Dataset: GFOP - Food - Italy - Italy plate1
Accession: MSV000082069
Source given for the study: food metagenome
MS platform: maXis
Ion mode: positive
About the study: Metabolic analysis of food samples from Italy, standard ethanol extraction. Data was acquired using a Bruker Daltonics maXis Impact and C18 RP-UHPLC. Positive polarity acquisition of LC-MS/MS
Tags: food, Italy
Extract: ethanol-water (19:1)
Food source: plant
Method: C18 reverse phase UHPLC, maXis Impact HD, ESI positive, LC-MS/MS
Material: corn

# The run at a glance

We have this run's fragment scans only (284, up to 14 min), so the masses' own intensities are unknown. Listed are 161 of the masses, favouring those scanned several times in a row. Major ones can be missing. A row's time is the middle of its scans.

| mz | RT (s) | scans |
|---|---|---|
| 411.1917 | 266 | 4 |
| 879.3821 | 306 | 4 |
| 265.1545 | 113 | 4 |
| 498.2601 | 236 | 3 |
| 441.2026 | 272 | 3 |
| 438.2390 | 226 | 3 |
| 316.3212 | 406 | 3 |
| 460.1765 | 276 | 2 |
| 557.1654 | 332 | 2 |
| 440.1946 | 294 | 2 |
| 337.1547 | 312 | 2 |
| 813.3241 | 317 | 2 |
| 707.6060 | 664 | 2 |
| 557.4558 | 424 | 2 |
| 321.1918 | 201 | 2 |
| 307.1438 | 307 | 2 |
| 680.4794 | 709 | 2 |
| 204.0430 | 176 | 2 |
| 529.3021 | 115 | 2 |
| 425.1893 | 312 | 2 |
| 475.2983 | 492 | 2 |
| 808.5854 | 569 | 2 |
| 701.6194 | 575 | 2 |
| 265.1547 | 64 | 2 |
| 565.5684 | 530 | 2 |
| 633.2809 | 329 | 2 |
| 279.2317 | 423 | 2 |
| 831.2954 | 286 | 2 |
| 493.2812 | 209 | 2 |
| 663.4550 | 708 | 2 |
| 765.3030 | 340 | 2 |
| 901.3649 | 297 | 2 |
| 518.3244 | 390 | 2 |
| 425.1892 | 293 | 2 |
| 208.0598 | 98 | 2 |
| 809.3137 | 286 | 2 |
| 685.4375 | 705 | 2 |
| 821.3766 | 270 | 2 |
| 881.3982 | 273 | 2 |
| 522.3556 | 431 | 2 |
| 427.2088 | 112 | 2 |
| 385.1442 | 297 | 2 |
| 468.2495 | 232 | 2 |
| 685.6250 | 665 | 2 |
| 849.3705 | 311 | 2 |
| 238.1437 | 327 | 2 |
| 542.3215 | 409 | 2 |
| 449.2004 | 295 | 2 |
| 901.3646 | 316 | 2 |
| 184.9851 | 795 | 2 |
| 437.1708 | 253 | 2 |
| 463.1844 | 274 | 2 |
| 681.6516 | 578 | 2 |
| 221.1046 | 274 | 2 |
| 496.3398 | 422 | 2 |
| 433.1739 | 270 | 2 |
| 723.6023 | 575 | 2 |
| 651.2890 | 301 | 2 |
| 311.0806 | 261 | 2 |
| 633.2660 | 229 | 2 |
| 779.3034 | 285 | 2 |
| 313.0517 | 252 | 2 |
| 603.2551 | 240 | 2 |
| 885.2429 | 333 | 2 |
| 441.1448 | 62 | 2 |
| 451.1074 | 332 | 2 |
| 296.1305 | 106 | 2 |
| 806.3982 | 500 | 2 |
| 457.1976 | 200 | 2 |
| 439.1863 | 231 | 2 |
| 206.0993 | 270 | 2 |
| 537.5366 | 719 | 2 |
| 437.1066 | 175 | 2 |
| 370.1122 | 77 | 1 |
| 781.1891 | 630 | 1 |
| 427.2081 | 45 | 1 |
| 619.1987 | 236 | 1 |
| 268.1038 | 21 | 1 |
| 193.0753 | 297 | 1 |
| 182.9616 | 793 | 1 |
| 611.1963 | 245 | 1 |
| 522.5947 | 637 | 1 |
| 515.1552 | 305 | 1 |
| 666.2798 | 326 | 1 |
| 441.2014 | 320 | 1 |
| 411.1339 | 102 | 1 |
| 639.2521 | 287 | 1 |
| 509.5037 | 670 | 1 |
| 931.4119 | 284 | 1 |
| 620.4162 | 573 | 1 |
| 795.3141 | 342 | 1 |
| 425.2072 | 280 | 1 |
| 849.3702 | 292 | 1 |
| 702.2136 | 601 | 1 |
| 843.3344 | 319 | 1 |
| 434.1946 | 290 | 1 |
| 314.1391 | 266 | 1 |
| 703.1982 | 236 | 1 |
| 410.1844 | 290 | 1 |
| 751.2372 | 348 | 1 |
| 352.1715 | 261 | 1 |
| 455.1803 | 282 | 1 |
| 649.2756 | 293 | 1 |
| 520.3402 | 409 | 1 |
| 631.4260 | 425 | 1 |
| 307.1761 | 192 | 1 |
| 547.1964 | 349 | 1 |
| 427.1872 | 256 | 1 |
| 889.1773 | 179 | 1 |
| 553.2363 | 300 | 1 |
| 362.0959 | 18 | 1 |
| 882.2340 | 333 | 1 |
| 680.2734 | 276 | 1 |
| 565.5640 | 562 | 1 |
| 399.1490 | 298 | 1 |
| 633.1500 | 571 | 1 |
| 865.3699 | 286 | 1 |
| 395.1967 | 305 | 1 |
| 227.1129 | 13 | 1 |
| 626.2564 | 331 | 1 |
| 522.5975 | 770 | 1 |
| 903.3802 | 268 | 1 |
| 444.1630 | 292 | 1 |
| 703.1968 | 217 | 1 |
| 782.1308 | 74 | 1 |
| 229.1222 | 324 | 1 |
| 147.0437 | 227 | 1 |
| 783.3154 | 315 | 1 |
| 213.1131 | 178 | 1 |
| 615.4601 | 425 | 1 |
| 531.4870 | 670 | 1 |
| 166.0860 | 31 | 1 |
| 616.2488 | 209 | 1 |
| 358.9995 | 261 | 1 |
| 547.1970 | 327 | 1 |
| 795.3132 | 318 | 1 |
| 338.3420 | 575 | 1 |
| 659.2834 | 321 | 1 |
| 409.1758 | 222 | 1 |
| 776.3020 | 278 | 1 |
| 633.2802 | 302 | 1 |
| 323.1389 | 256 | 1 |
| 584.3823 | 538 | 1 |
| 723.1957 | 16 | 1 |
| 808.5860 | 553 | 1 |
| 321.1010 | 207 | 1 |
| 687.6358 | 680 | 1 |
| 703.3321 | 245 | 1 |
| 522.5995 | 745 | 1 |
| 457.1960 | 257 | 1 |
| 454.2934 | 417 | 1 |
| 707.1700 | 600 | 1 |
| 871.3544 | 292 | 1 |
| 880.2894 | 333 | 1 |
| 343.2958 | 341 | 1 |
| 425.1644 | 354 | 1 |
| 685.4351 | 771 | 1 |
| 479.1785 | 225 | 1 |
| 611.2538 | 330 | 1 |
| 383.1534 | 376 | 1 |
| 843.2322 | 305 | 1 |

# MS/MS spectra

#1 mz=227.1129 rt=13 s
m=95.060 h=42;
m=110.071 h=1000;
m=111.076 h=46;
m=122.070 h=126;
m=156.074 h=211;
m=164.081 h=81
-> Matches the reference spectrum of Carnosine. Formula C9H14N4O3, ion [M+H]+, structure NCCC(O)=NC(Cc1cnc[nH]1)C(=O)O.
Peak assignments: 95.060: C5H7N2+ | 110.071: C5H8N3+ histidine immonium | 122.070: C6H8N3+ | 164.081: C8H10N3O+ (loss of CH5NO2)

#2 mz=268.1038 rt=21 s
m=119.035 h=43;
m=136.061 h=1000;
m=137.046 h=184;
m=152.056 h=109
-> Adenosine, Nc1ncnc2c1ncn2C1OC(CO)C(O)C1O; C10H13N5O4, [M+H]+. No standard was run. Class: Purine nucleosides.
Candidates for C10H13N5O4 [M+H]+, with the chance of each: Adenosine, Nc1ncnc2c1ncn2C1OC(CO)C(O)C1O 0.91 | none of these 0.09
Peak assignments: 119.035: C5H3N4+ | 136.061: C5H6N5+ protonated adenine | 137.046: C5H5N4O+ | 152.056: C5H6N5O+

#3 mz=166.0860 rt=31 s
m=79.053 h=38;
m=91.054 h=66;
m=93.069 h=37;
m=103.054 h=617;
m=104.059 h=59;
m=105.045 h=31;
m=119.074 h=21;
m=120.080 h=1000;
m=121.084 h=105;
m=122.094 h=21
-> [M+H]+, C9H11NO2, NC(Cc1ccccc1)C(=O)O, Phenylalanine [level 2]. Belongs to Organic acids and derivatives > Carboxylic acids and derivatives.
Peak assignments: 79.053: C6H7+ (piece *c1ccccc1) | 91.054: C7H7+ benzyl/tropylium | 93.069: C7H9+ (piece *Cc1ccccc1) | 103.054: C8H7+ (loss of CH5NO2) | 120.080: C8H10N+ phenylalanine immonium

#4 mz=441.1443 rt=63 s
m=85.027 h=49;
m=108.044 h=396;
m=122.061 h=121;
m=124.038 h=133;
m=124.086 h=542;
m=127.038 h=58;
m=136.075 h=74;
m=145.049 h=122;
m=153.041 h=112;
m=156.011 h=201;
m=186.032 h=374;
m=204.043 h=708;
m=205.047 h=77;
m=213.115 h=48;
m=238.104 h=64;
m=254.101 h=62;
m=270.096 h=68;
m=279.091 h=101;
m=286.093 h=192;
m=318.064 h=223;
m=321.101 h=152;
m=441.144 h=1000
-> Likely Cc1cc(C)nc(NS(=O)(=O)c2ccc(NC3OC(CO)C(O)C(O)C3O)cc2)n1 (C18H24N4O7S, [M+H]+).
Candidates for C18H24N4O7S [M+H]+, with the chance of each: Cc1cc(C)nc(NS(=O)(=O)c2ccc(NC3OC(CO)C(O)C(O)C3O)cc2)n1 0.75 | none of these 0.25
Peak assignments: 108.044: C6H6NO+ | 122.061: C7H8NO+ | 124.038: C6H6NO2+ | 124.086: C6H10N3+ (piece *Nc1nc(C)cc(C)n1) | 127.038: C6H7O3+ | 136.075: C8H10NO+ | 145.049: C6H9O4+ | 153.041: C5H5N4O2+ | 156.011: C6H6NO2S+ | 186.032: C6H8N3O2S+ (piece *S(=O)(=O)Nc1nc(C)cc(C)n1) | 238.104: C7H16N3O6+ | 254.101: C12H16NO5+ (piece *c1ccc(NC2OC(CO)C(O)C(O)C2O)cc1) | 270.096: C12H16NO6+ | 279.091: C12H15N4O2S+ (piece *Nc1ccc(S(=O)(=O)Nc2nc(C)cc(C)n2)cc1) | 318.064: C12H16NO7S+ (piece *S(=O)(=O)c1ccc(NC2OC(CO)C(O)C(O)C2O)cc1) | 321.101: C14H17N4O3S+ | 441.144: precursor

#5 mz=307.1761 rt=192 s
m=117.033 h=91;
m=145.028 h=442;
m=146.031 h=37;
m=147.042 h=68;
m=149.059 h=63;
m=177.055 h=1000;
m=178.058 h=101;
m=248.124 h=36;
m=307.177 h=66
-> Formula C15H22N4O3, ion [M+H]+. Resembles Feruloyl agmatine (COc1cc(C=CC(=O)NCCCCN=C(N)N)ccc1O) but not peak for peak; possibly an isomer. Compound class: Phenylpropanoids and polyketides / Cinnamic acids and derivatives.
Peak assignments: 117.033: C8H5O+ | 145.028: C9H5O2+ | 149.059: C9H9O2+ | 307.177: precursor

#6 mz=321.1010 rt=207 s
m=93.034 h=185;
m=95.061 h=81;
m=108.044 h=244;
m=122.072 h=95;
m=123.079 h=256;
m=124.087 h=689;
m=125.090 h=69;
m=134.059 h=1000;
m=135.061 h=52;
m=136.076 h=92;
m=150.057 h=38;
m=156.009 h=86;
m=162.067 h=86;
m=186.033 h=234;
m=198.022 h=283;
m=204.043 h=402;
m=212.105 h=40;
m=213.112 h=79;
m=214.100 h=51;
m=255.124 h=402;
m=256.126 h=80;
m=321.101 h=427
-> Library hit: N4-Acetylsulfamethazine; C14H16N4O3S; [M+H]+; C(C)(=O)Nc1ccc(S(=O)(=O)Nc2nc(C)cc(C)n2)cc1. Regioisomers cannot be ruled out by MS2. (Benzenoids > Benzene and substituted derivatives).
Peak assignments: 95.061: C5H7N2+ | 108.044: C6H6NO+ | 122.072: C6H8N3+ (piece *Nc1nc(C)cc(C)n1) | 123.079: C6H9N3+• | 124.087: C6H10N3+ (piece *Nc1nc(C)cc(C)n1) | 134.059: C8H8NO+ (piece *c1ccc(NC(C)=O)cc1) | 136.076: C8H10NO+ (piece *c1ccc(NC(C)=O)cc1) | 150.057: C5H12NO2S+ | 162.067: C8H8N3O+ | 186.033: C6H8N3O2S+ (piece *S(=O)(=O)Nc1nc(C)cc(C)n1) | 198.022: C8H8NO3S+ (piece *S(=O)(=O)c1ccc(NC(C)=O)cc1) | 204.043: C6H10N3O3S+ | 255.124: C14H15N4O+ (loss of H2O2S) | 321.101: precursor

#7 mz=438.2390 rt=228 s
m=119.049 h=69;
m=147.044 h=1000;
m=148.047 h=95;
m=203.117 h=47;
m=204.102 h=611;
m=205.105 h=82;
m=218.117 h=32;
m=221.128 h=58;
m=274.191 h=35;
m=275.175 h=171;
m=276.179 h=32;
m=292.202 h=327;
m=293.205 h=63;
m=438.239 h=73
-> Level 2: Dicoumaroyl Spermidine | C25H31N3O4 | [M+H]+ | C(=O)(C=Cc1ccc(O)cc1)NCCCCNCCCNC(=O)C=Cc1ccc(O)cc1.
Peak assignments: 119.049: C8H7O+ (piece *C=Cc1ccc(O)cc1) | 147.044: C9H7O2+ coumaroyl acylium | 203.117: C12H15N2O+ | 204.102: C12H14NO2+ (piece *CCCNC(=O)C=Cc1ccc(O)cc1) | 221.128: C12H17N2O2+ (piece *NCCCNC(=O)C=Cc1ccc(O)cc1) | 274.191: C16H24N3O+ | 275.175: C16H23N2O2+ | 292.202: C16H26N3O2+ | 438.239: precursor

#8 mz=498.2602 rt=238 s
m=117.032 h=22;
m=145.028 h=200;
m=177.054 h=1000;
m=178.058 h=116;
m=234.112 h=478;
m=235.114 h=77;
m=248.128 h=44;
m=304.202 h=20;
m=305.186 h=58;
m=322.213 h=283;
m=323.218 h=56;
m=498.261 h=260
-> C27H35N3O6, seen as [M+H]+. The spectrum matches Di-feruloyl-spermidine, COc1cc(C=CC(=O)NCCCCNCCCNC(=O)C=Cc2ccc(O)c(OC)c2)ccc1O (MSI level 2). Class: Benzenoids > Phenols.
Peak assignments: 145.028: C9H5O2+ | 234.112: C13H16NO3+ (piece *CCCNC(=O)C=Cc1ccc(O)c(OC)c1) | 305.186: C17H25N2O3+ | 498.261: precursor

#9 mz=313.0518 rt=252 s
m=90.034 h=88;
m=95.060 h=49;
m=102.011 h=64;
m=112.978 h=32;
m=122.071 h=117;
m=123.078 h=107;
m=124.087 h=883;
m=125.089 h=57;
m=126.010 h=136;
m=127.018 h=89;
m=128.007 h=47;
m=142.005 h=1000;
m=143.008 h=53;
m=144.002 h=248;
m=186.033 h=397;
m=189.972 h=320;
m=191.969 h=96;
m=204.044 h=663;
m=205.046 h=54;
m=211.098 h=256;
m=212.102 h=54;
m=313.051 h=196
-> [M+H]+ of C12H13ClN4O2S; best candidate, uncertain: Cc1cc(C)nc(NS(=O)(=O)c2ccc(N)c(Cl)c2)n1. Class: Benzene and substituted derivatives.
Candidates for C12H13ClN4O2S [M+H]+, with the chance of each: Cc1cc(C)nc(NS(=O)(=O)c2ccc(N)c(Cl)c2)n1 0.65 | Cc1cc(C)nc(NS(=O)(=O)c2ccc(N)cc2Cl)n1 0.05 | none of these 0.30
Peak assignments: 90.034: C6H4N+ | 95.060: C5H7N2+ | 102.011: C4H5ClN+ | 122.071: C6H8N3+ | 123.078: C6H9N3+• | 124.087: C6H10N3+ | 126.010: C6H5ClN+ | 142.005: C6H5ClNO+ | 186.033: C6H8N3O2S+ | 189.972: C6H5ClNO2S+ | 204.044: C11H9ClN2+• | 211.098: C12H11N4+ | 313.051: precursor

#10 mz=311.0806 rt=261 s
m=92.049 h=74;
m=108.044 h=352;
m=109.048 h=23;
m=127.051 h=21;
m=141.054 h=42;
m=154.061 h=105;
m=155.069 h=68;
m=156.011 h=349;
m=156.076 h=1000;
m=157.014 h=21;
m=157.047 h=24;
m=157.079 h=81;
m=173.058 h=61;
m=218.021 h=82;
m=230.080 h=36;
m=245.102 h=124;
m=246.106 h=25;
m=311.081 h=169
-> Likely Sulfadimethoxine, COc1cc(NS(=O)(=O)c2ccc(N)cc2)nc(OC)n1 (C12H14N4O4S, [M+H]+).
Candidates for C12H14N4O4S [M+H]+, with the chance of each: Sulfadimethoxine, COc1cc(NS(=O)(=O)c2ccc(N)cc2)nc(OC)n1 0.79 | sulphamoprine, COc1cc(OC)nc(NS(=O)(=O)c2ccc(N)cc2)n1 0.09 | Sulfadoxine, COc1ncnc(NS(=O)(=O)c2ccc(N)cc2)c1OC 0.05 | none of these 0.07
Peak assignments: 92.049: C6H6N+ (piece *c1ccc(N)cc1) | 108.044: C6H6NO+ | 141.054: C7H9O3+ | 154.061: C6H8N3O2+ (piece *Nc1cc(OC)nc(OC)n1) | 155.069: C8H11O3+ | 156.011: C6H6NO2S+ (piece *S(=O)(=O)c1ccc(N)cc1) | 156.076: C6H10N3O2+ (piece *Nc1cc(OC)nc(OC)n1) | 245.102: C12H13N4O2+ (loss of H2O2S) | 311.081: precursor

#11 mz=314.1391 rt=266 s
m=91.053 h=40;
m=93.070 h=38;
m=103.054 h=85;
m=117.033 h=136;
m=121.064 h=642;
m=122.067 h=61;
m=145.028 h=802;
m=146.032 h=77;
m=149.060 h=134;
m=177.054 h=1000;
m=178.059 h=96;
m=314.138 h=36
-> Putatively feruloyltyramine (C18H19NO4, [M+H]+): COc1cc(C=CC(=O)NCCc2ccc(O)cc2)ccc1O. Class: Phenols.
Peak assignments: 91.053: C7H7+ benzyl/tropylium | 93.070: C7H9+ | 103.054: C8H7+ | 117.033: C8H5O+ | 121.064: C8H9O+ (piece *CCc1ccc(O)cc1) | 145.028: C9H5O2+ | 149.060: C9H9O2+ (piece *C=Cc1ccc(O)c(OC)c1) | 314.138: precursor

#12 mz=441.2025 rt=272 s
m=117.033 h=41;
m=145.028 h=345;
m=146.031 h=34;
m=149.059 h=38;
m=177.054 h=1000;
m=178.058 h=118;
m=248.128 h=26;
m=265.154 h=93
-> Neutral formula C24H28N2O6 ([M+H]+); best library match Diferuloyl putrescine, SMILES COc1cc(C=CC(=O)NCCCCNC(=O)C=Cc2ccc(O)c(OC)c2)ccc1O. A positional isomer or stereoisomer could give the same spectrum.
Peak assignments: 117.033: C8H5O+ | 145.028: C9H5O2+ | 149.059: C9H9O2+ (piece *C=Cc1ccc(O)c(OC)c1) | 248.128: C14H18NO3+ (piece *CCCCNC(=O)C=Cc1ccc(O)c(OC)c1) | 265.154: C14H21N2O3+ (piece *NCCCCNC(=O)C=Cc1ccc(O)c(OC)c1)

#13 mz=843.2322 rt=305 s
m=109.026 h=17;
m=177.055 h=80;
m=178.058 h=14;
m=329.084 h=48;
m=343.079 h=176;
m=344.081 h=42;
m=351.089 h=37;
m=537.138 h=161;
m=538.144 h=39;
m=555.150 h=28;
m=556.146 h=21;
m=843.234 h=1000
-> Smiglaside C (Not validated), COc1cc(C=CC(=O)OCC2OC(CO)(OC3OC(COC(C)=O)C(OC(C)=O)C(O)C3OC(C)=O)C(OC(=O)C=Cc3ccc(O)c(OC)c3)C2O)ccc1O or a close isomer (C38H44O20, [M+Na]+). Class: Carboxylic acids and derivatives.
Candidates for C38H44O20 [M+Na]+, with the chance of each: Smiglaside C (Not validated), COc1cc(C=CC(=O)OCC2OC(CO)(OC3OC(COC(C)=O)C(OC(C)=O)C(O)C3OC(C)=O)C(OC(=O)C=Cc3ccc(O)c(OC)c3)C2O)ccc1O 0.42 | COc1cc(C=CC(=O)OCC2OC(COC(C)=O)(OC3OC(COC(C)=O)C(O)C(O)C3OC(C)=O)C(OC(=O)C=Cc3ccc(O)c(OC)c3)C2O)ccc1O 0.04 | none of these 0.54
Peak assignments: 109.026: C4H6NaO2+ | 329.084: C12H18NaO9+ | 343.079: C16H16NaO7+ | 351.089: C11H20NaO11+ | 843.234: precursor

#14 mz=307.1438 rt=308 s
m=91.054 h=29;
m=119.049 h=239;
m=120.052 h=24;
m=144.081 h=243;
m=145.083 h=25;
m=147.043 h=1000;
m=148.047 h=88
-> [M+H]+ of C19H18N2O2; best candidate, uncertain: O=C(C=Cc1ccc(O)cc1)NCCc1c[nH]c2ccccc12.
Candidates for C19H18N2O2 [M+H]+, with the chance of each: O=C(C=Cc1ccc(O)cc1)NCCc1c[nH]c2ccccc12 0.57 | O=C(C=Cc1ccc(O)cc1)NCCc1cc2ccccc2[nH]1 0.03 | none of these 0.40
Peak assignments: 119.049: C8H7O+ | 144.081: C10H10N+ | 147.043: C9H7O2+

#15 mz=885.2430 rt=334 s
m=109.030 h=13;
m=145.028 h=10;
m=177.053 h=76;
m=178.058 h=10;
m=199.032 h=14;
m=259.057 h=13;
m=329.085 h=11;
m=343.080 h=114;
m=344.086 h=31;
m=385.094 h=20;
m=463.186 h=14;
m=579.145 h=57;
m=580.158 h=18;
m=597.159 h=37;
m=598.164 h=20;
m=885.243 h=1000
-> COc1cc(C=CC(=O)OCC2OC(COC(C)=O)(OC3OC(COC(C)=O)C(OC(C)=O)C(O)C3OC(C)=O)C(OC(=O)C=Cc3ccc(O)c(OC)c3)C2O)ccc1O or a close isomer (C40H46O21, [M+Na]+). Class: Carboxylic acids and derivatives.
Candidates for C40H46O21 [M+Na]+, with the chance of each: COc1cc(C=CC(=O)OCC2OC(COC(C)=O)(OC3OC(COC(C)=O)C(OC(C)=O)C(O)C3OC(C)=O)C(OC(=O)C=Cc3ccc(O)c(OC)c3)C2O)ccc1O 0.18 | COc1cc(C=CC(=O)OCC2OC(COC(C)=O)(OC3OC(COC(C)=O)C(O)C(OC(C)=O)C3OC(C)=O)C(OC(=O)C=Cc3ccc(O)c(OC)c3)C2O)ccc1O 0.10 | COc1cc(C=CC(=O)OCC2OC(COC(C)=O)(OC3OC(COC(C)=O)C(OC(C)=O)C(OC(C)=O)C3O)C(OC(=O)C=Cc3ccc(O)c(OC)c3)C2O)ccc1O 0.06 | COc1cc(C=CC(=O)OCC2OC(CO)(OC3OC(COC(C)=O)C(OC(C)=O)C(O)C3OC(C)=O)C(OC(=O)C=Cc3ccc(OC(C)=O)c(OC)c3)C2O)ccc1O (in silico) 0.04 | none of these 0.62
Peak assignments: 145.028: C9H5O2+ | 259.057: C12H12NaO5+ | 329.085: C14H17O9+ | 343.080: C18H15O7+ | 385.094: C11H22NaO13+ | 463.186: C29H28NaO4+ | 579.145: C28H28NaO12+ | 597.159: C30H29O13+ | 598.164: C28H31NaO13+• | 885.243: precursor

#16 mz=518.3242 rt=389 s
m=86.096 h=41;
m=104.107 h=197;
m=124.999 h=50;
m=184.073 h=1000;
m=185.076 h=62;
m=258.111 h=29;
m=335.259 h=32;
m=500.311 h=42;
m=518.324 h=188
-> Lipid: LPC 18:3 (C26H48NO7P, [M+H]+).
Peak assignments: 86.096: C5H12N+ | 104.107: C5H14NO+ | 124.999: C2H6O4P+ | 184.073: C5H15NO4P+ | 500.311: C26H47NO6P+ (loss of H2O) | 518.324: precursor

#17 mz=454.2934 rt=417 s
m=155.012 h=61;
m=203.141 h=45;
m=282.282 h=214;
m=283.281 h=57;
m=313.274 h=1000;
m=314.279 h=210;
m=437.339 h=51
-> [M+H]+ of LPE 16:0, C21H44NO7P (rule-based lipid annotation).
Peak assignments: 313.274: C19H37O3+

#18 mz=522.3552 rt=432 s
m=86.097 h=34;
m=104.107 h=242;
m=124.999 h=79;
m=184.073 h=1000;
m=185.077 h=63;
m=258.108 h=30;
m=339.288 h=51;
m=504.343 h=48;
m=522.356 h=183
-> LPC 18:1, C26H52NO7P, [M+H]+; lysophosphatidylcholine by its class-specific fragments.
Peak assignments: 104.107: C5H14NO+ | 124.999: C2H6O4P+ | 184.073: C5H15NO4P+ | 339.288: C21H39O3+ | 504.343: C26H51NO6P+ (loss of H2O) | 522.356: precursor

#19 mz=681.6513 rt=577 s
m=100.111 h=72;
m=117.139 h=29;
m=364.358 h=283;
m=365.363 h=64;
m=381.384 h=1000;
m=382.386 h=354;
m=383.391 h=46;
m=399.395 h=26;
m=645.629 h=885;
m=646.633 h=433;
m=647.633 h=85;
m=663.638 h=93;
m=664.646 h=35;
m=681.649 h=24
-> Tentatively CCCCCCC(O)CCCCCCCCCCC(=O)NCCCCCCNC(=O)CCCCCCCCCCC(O)CCCCCC or a related isomer (C42H84N2O4, [M+H]+). Class: Fatty Acyls.
Peak assignments: 100.111: C6H14N+ | 364.358: C24H46NO+ | 381.384: C24H49N2O+ | 645.629: C42H81N2O2+ (loss of 2 H2O) | 663.638: C42H83N2O3+ (loss of H2O) | 681.649: precursor

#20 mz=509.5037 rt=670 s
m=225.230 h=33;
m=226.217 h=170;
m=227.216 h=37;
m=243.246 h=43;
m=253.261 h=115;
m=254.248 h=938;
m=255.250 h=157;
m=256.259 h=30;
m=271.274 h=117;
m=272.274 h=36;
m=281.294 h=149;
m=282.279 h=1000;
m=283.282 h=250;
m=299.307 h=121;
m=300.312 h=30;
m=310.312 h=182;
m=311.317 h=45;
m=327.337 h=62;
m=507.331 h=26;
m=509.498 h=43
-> Tentatively N-[2-(tetradecanoylamino)ethyl]hexadecanamide, CCCCCCCCCCCCCCCC(=O)NCCNC(=O)CCCCCCCCCCCCC or a related isomer (C32H64N2O2, [M+H]+). Class: Fatty Acyls.
Peak assignments: 254.248: C16H32NO+ | 271.274: C16H35N2O+ | 281.294: C18H37N2+ | 282.279: C18H36NO+ | 327.337: C20H43N2O+ | 509.498: precursor

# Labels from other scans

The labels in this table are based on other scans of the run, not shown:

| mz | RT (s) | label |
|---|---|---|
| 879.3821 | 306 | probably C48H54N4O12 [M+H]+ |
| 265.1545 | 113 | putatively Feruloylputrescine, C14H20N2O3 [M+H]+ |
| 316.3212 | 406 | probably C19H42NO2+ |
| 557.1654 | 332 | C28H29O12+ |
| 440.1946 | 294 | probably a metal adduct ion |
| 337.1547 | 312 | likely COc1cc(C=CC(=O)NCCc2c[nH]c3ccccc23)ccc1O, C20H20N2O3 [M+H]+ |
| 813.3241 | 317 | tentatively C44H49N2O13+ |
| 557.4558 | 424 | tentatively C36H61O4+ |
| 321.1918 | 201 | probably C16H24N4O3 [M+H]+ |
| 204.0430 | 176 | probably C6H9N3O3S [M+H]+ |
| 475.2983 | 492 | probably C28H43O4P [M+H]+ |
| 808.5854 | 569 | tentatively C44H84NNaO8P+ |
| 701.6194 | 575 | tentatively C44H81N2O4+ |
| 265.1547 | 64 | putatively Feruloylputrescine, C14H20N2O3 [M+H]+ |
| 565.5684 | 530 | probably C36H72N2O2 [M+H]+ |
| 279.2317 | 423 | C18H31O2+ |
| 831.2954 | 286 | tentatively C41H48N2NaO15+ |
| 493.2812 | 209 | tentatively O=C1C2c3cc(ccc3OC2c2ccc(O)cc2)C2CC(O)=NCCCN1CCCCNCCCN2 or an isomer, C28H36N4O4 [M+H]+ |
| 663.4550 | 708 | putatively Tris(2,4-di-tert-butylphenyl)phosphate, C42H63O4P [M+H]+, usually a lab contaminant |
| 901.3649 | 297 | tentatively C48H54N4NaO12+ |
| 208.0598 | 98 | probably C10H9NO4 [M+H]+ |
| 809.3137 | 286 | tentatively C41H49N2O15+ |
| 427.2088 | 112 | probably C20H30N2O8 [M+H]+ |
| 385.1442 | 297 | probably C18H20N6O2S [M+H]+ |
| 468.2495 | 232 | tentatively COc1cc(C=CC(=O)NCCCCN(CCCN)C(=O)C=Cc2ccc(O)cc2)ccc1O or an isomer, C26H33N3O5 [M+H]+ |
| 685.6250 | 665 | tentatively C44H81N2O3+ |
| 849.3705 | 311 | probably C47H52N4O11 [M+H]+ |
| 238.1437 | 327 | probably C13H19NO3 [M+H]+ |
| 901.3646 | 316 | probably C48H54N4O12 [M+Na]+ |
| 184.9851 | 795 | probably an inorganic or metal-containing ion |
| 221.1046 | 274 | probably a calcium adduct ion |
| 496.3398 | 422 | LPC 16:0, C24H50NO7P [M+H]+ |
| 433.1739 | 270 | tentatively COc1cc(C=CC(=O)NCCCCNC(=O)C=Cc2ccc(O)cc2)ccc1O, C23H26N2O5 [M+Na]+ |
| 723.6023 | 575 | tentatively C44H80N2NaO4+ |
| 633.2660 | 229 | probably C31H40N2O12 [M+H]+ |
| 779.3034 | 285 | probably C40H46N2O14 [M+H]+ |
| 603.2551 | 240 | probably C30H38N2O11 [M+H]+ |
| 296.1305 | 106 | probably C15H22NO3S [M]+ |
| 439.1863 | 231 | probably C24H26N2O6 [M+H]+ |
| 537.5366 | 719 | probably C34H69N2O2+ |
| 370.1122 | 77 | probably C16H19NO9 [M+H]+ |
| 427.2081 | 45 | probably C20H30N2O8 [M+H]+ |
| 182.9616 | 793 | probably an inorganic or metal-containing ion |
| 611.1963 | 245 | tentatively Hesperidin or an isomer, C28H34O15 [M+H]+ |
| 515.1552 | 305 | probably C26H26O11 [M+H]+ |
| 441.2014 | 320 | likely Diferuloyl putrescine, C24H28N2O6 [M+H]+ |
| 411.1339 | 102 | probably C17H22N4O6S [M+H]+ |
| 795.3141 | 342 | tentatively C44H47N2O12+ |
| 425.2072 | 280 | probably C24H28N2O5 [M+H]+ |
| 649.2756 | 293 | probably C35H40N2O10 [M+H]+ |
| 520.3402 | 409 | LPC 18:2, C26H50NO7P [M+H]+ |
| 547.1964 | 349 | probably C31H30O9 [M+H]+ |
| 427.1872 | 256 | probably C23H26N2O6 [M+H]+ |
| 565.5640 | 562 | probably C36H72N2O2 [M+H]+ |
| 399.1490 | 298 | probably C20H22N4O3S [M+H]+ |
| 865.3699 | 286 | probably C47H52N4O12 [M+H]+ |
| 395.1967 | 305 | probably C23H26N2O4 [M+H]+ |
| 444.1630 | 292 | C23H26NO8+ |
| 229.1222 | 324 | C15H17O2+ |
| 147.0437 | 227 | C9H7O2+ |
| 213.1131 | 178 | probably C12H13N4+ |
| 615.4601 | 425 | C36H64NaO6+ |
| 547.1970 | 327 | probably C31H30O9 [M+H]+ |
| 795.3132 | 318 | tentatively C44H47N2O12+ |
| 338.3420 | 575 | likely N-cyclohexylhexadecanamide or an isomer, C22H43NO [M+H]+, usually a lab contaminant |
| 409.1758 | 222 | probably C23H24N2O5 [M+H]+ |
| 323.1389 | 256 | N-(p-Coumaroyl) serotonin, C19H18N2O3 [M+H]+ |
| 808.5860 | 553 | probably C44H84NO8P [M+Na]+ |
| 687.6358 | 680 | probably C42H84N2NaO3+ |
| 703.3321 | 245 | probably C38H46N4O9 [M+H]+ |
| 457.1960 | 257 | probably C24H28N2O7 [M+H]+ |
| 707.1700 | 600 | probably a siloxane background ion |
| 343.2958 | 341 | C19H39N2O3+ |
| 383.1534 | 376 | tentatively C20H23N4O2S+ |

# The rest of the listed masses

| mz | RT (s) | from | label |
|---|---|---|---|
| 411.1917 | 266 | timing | probably [M+H]+ of the molecule that gives 433.1739 (C23H26N2O5) |
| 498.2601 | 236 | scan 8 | putatively Di-feruloyl-spermidine, C27H35N3O6 [M+H]+ |
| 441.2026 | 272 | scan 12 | putatively Diferuloyl putrescine, C24H28N2O6 [M+H]+ |
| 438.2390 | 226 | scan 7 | putatively Dicoumaroyl Spermidine, C25H31N3O4 [M+H]+ |
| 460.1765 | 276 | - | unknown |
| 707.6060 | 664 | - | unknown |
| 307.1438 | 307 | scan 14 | tentatively O=C(C=Cc1ccc(O)cc1)NCCc1c[nH]c2ccccc12, C19H18N2O2 [M+H]+ |
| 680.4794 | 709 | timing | probably [M+NH4]+ of the molecule that gives 663.4550 (putatively Tris(2,4-di-tert-butylphenyl)phosphate), usually a lab contaminant |
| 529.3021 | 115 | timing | probably [2M+H]+ of the molecule that gives 265.1545 (putatively Feruloylputrescine) |
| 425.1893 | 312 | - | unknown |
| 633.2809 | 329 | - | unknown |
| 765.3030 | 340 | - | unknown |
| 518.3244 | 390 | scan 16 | LPC 18:3, C26H48NO7P [M+H]+ |
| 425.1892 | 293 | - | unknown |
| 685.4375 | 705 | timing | probably [M+Na]+ of the molecule that gives 663.4550 (putatively Tris(2,4-di-tert-butylphenyl)phosphate), usually a lab contaminant |
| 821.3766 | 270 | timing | probably [2M+H]+ of the molecule that gives 433.1739 (C23H26N2O5) |
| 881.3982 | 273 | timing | probably [2M+H]+ of the molecule that gives 441.2026 (putatively Diferuloyl putrescine) |
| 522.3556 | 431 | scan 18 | LPC 18:1, C26H52NO7P [M+H]+ |
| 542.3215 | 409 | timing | probably [M+Na]+ of the molecule that gives 520.3402 (LPC 18:2) |
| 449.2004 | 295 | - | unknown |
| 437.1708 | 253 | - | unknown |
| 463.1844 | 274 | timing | probably [M+Na]+ of the molecule that gives 441.2026 (putatively Diferuloyl putrescine) |
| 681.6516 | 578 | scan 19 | tentatively CCCCCCC(O)CCCCCCCCCCC(=O)NCCCCCCNC(=O)CCCCCCCCCCC(O)CCCCCC or an isomer, C42H84N2O4 [M+H]+, usually a lab contaminant |
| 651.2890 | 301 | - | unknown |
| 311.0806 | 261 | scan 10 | likely Sulfadimethoxine, C12H14N4O4S [M+H]+, often an added standard |
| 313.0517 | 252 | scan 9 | tentatively Cc1cc(C)nc(NS(=O)(=O)c2ccc(N)c(Cl)c2)n1, C12H13ClN4O2S [M+H]+, often an added standard |
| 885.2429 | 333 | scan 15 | COc1cc(C=CC(=O)OCC2OC(COC(C)=O)(OC3OC(COC(C)=O)C(OC(C)=O)C(O)C3OC(C)=O)C(OC(=O)C=Cc3ccc(O)c(OC)c3)C2O)ccc1O or an isomer, C40H46O21 [M+Na]+ |
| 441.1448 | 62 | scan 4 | likely Cc1cc(C)nc(NS(=O)(=O)c2ccc(NC3OC(CO)C(O)C(O)C3O)cc2)n1, C18H24N4O7S [M+H]+ |
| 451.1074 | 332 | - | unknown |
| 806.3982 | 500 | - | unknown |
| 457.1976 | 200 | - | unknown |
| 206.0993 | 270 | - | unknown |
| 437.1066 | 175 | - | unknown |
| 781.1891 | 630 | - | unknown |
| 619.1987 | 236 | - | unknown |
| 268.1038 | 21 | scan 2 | Adenosine, C10H13N5O4 [M+H]+ |
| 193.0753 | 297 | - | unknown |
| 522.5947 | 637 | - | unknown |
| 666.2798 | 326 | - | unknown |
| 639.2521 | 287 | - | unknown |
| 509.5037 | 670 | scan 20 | tentatively N-[2-(tetradecanoylamino)ethyl]hexadecanamide or an isomer, C32H64N2O2 [M+H]+, usually a lab contaminant |
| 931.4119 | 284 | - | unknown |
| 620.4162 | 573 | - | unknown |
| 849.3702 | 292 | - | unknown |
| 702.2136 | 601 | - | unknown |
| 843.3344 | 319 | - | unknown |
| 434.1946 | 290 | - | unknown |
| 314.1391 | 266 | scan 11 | putatively feruloyltyramine, C18H19NO4 [M+H]+ |
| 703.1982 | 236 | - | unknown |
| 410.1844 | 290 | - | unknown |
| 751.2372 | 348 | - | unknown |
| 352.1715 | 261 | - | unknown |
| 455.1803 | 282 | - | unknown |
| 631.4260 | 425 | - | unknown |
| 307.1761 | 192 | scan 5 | tentatively Feruloyl agmatine or an isomer, C15H22N4O3 [M+H]+ |
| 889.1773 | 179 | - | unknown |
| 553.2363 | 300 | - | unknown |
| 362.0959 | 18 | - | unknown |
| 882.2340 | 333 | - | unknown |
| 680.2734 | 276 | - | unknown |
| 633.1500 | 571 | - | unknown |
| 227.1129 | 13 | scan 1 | putatively Carnosine, C9H14N4O3 [M+H]+ |
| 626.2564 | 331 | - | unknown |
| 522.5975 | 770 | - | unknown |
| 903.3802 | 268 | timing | probably [2M+Na]+ of the molecule that gives 441.2026 (putatively Diferuloyl putrescine) |
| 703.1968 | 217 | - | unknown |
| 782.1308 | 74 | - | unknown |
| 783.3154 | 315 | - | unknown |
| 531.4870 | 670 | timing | probably [M+Na]+ of the molecule that gives 509.5037 (C32H64N2O2), usually a lab contaminant |
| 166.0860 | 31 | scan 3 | putatively Phenylalanine, C9H11NO2 [M+H]+ |
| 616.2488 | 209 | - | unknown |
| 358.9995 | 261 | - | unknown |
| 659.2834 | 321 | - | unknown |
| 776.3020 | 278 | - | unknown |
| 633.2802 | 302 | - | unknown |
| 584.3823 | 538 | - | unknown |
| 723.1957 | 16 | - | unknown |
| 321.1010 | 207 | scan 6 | putatively N4-Acetylsulfamethazine, C14H16N4O3S [M+H]+ |
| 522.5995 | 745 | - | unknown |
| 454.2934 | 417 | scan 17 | LPE 16:0, C21H44NO7P [M+H]+ |
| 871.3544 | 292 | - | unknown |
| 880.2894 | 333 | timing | probably [M+NH4]+ of the molecule that gives 885.2429 (C40H46O21) |
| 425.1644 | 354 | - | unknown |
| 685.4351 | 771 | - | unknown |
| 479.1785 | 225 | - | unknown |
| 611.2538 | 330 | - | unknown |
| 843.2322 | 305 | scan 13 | Smiglaside C (Not validated) or an isomer, C38H44O20 [M+Na]+ |

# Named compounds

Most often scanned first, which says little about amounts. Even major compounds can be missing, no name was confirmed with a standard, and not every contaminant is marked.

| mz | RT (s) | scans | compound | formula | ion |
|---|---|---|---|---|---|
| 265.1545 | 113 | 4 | putatively Feruloylputrescine | C14H20N2O3 | [M+H]+ |
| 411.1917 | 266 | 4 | tentatively COc1cc(C=CC(=O)NCCCCNC(=O)C=Cc2ccc(O)cc2)ccc1O | C23H26N2O5 | probably [M+H]+ |
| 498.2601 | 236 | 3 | putatively Di-feruloyl-spermidine | C27H35N3O6 | [M+H]+ |
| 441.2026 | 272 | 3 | putatively Diferuloyl putrescine | C24H28N2O6 | [M+H]+ |
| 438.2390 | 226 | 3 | putatively Dicoumaroyl Spermidine | C25H31N3O4 | [M+H]+ |
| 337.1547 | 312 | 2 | likely COc1cc(C=CC(=O)NCCc2c[nH]c3ccccc23)ccc1O | C20H20N2O3 | [M+H]+ |
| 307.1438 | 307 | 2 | tentatively O=C(C=Cc1ccc(O)cc1)NCCc1c[nH]c2ccccc12 | C19H18N2O2 | [M+H]+ |
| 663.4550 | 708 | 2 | putatively Tris(2,4-di-tert-butylphenyl)phosphate, usually a lab contaminant | C42H63O4P | [M+H]+ |
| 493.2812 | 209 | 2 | tentatively O=C1C2c3cc(ccc3OC2c2ccc(O)cc2)C2CC(O)=NCCCN1CCCCNCCCN2 or an isomer | C28H36N4O4 | [M+H]+ |
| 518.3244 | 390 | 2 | LPC 18:3 | C26H48NO7P | [M+H]+ |
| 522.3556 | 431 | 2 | LPC 18:1 | C26H52NO7P | [M+H]+ |
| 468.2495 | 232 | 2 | tentatively COc1cc(C=CC(=O)NCCCCN(CCCN)C(=O)C=Cc2ccc(O)cc2)ccc1O or an isomer | C26H33N3O5 | [M+H]+ |
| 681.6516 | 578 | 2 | tentatively CCCCCCC(O)CCCCCCCCCCC(=O)NCCCCCCNC(=O)CCCCCCCCCCC(O)CCCCCC or an isomer, usually a lab contaminant | C42H84N2O4 | [M+H]+ |
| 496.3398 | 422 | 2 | LPC 16:0 | C24H50NO7P | [M+H]+ |
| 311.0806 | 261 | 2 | likely Sulfadimethoxine, often an added standard | C12H14N4O4S | [M+H]+ |
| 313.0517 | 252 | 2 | tentatively Cc1cc(C)nc(NS(=O)(=O)c2ccc(N)c(Cl)c2)n1, often an added standard | C12H13ClN4O2S | [M+H]+ |
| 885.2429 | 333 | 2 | COc1cc(C=CC(=O)OCC2OC(COC(C)=O)(OC3OC(COC(C)=O)C(OC(C)=O)C(O)C3OC(C)=O)C(OC(=O)C=Cc3ccc(O)c(OC)c3)C2O)ccc1O or an isomer | C40H46O21 | [M+Na]+ |
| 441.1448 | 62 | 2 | likely Cc1cc(C)nc(NS(=O)(=O)c2ccc(NC3OC(CO)C(O)C(O)C3O)cc2)n1 | C18H24N4O7S | [M+H]+ |
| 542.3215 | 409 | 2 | LPC 18:2 | C26H50NO7P | probably [M+Na]+ |
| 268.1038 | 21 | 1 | Adenosine | C10H13N5O4 | [M+H]+ |
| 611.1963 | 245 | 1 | tentatively Hesperidin or an isomer | C28H34O15 | [M+H]+ |
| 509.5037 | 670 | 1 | tentatively N-[2-(tetradecanoylamino)ethyl]hexadecanamide or an isomer, usually a lab contaminant | C32H64N2O2 | [M+H]+ |
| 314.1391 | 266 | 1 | putatively feruloyltyramine | C18H19NO4 | [M+H]+ |
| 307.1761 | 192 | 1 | tentatively Feruloyl agmatine or an isomer | C15H22N4O3 | [M+H]+ |
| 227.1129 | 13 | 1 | putatively Carnosine | C9H14N4O3 | [M+H]+ |
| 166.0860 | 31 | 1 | putatively Phenylalanine | C9H11NO2 | [M+H]+ |
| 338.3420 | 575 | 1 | likely N-cyclohexylhexadecanamide or an isomer, usually a lab contaminant | C22H43NO | [M+H]+ |
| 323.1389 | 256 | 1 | N-(p-Coumaroyl) serotonin | C19H18N2O3 | [M+H]+ |
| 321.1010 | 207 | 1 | putatively N4-Acetylsulfamethazine | C14H16N4O3S | [M+H]+ |
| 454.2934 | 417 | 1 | LPE 16:0 | C21H44NO7P | [M+H]+ |
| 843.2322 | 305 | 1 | Smiglaside C (Not validated) or an isomer | C38H44O20 | [M+Na]+ |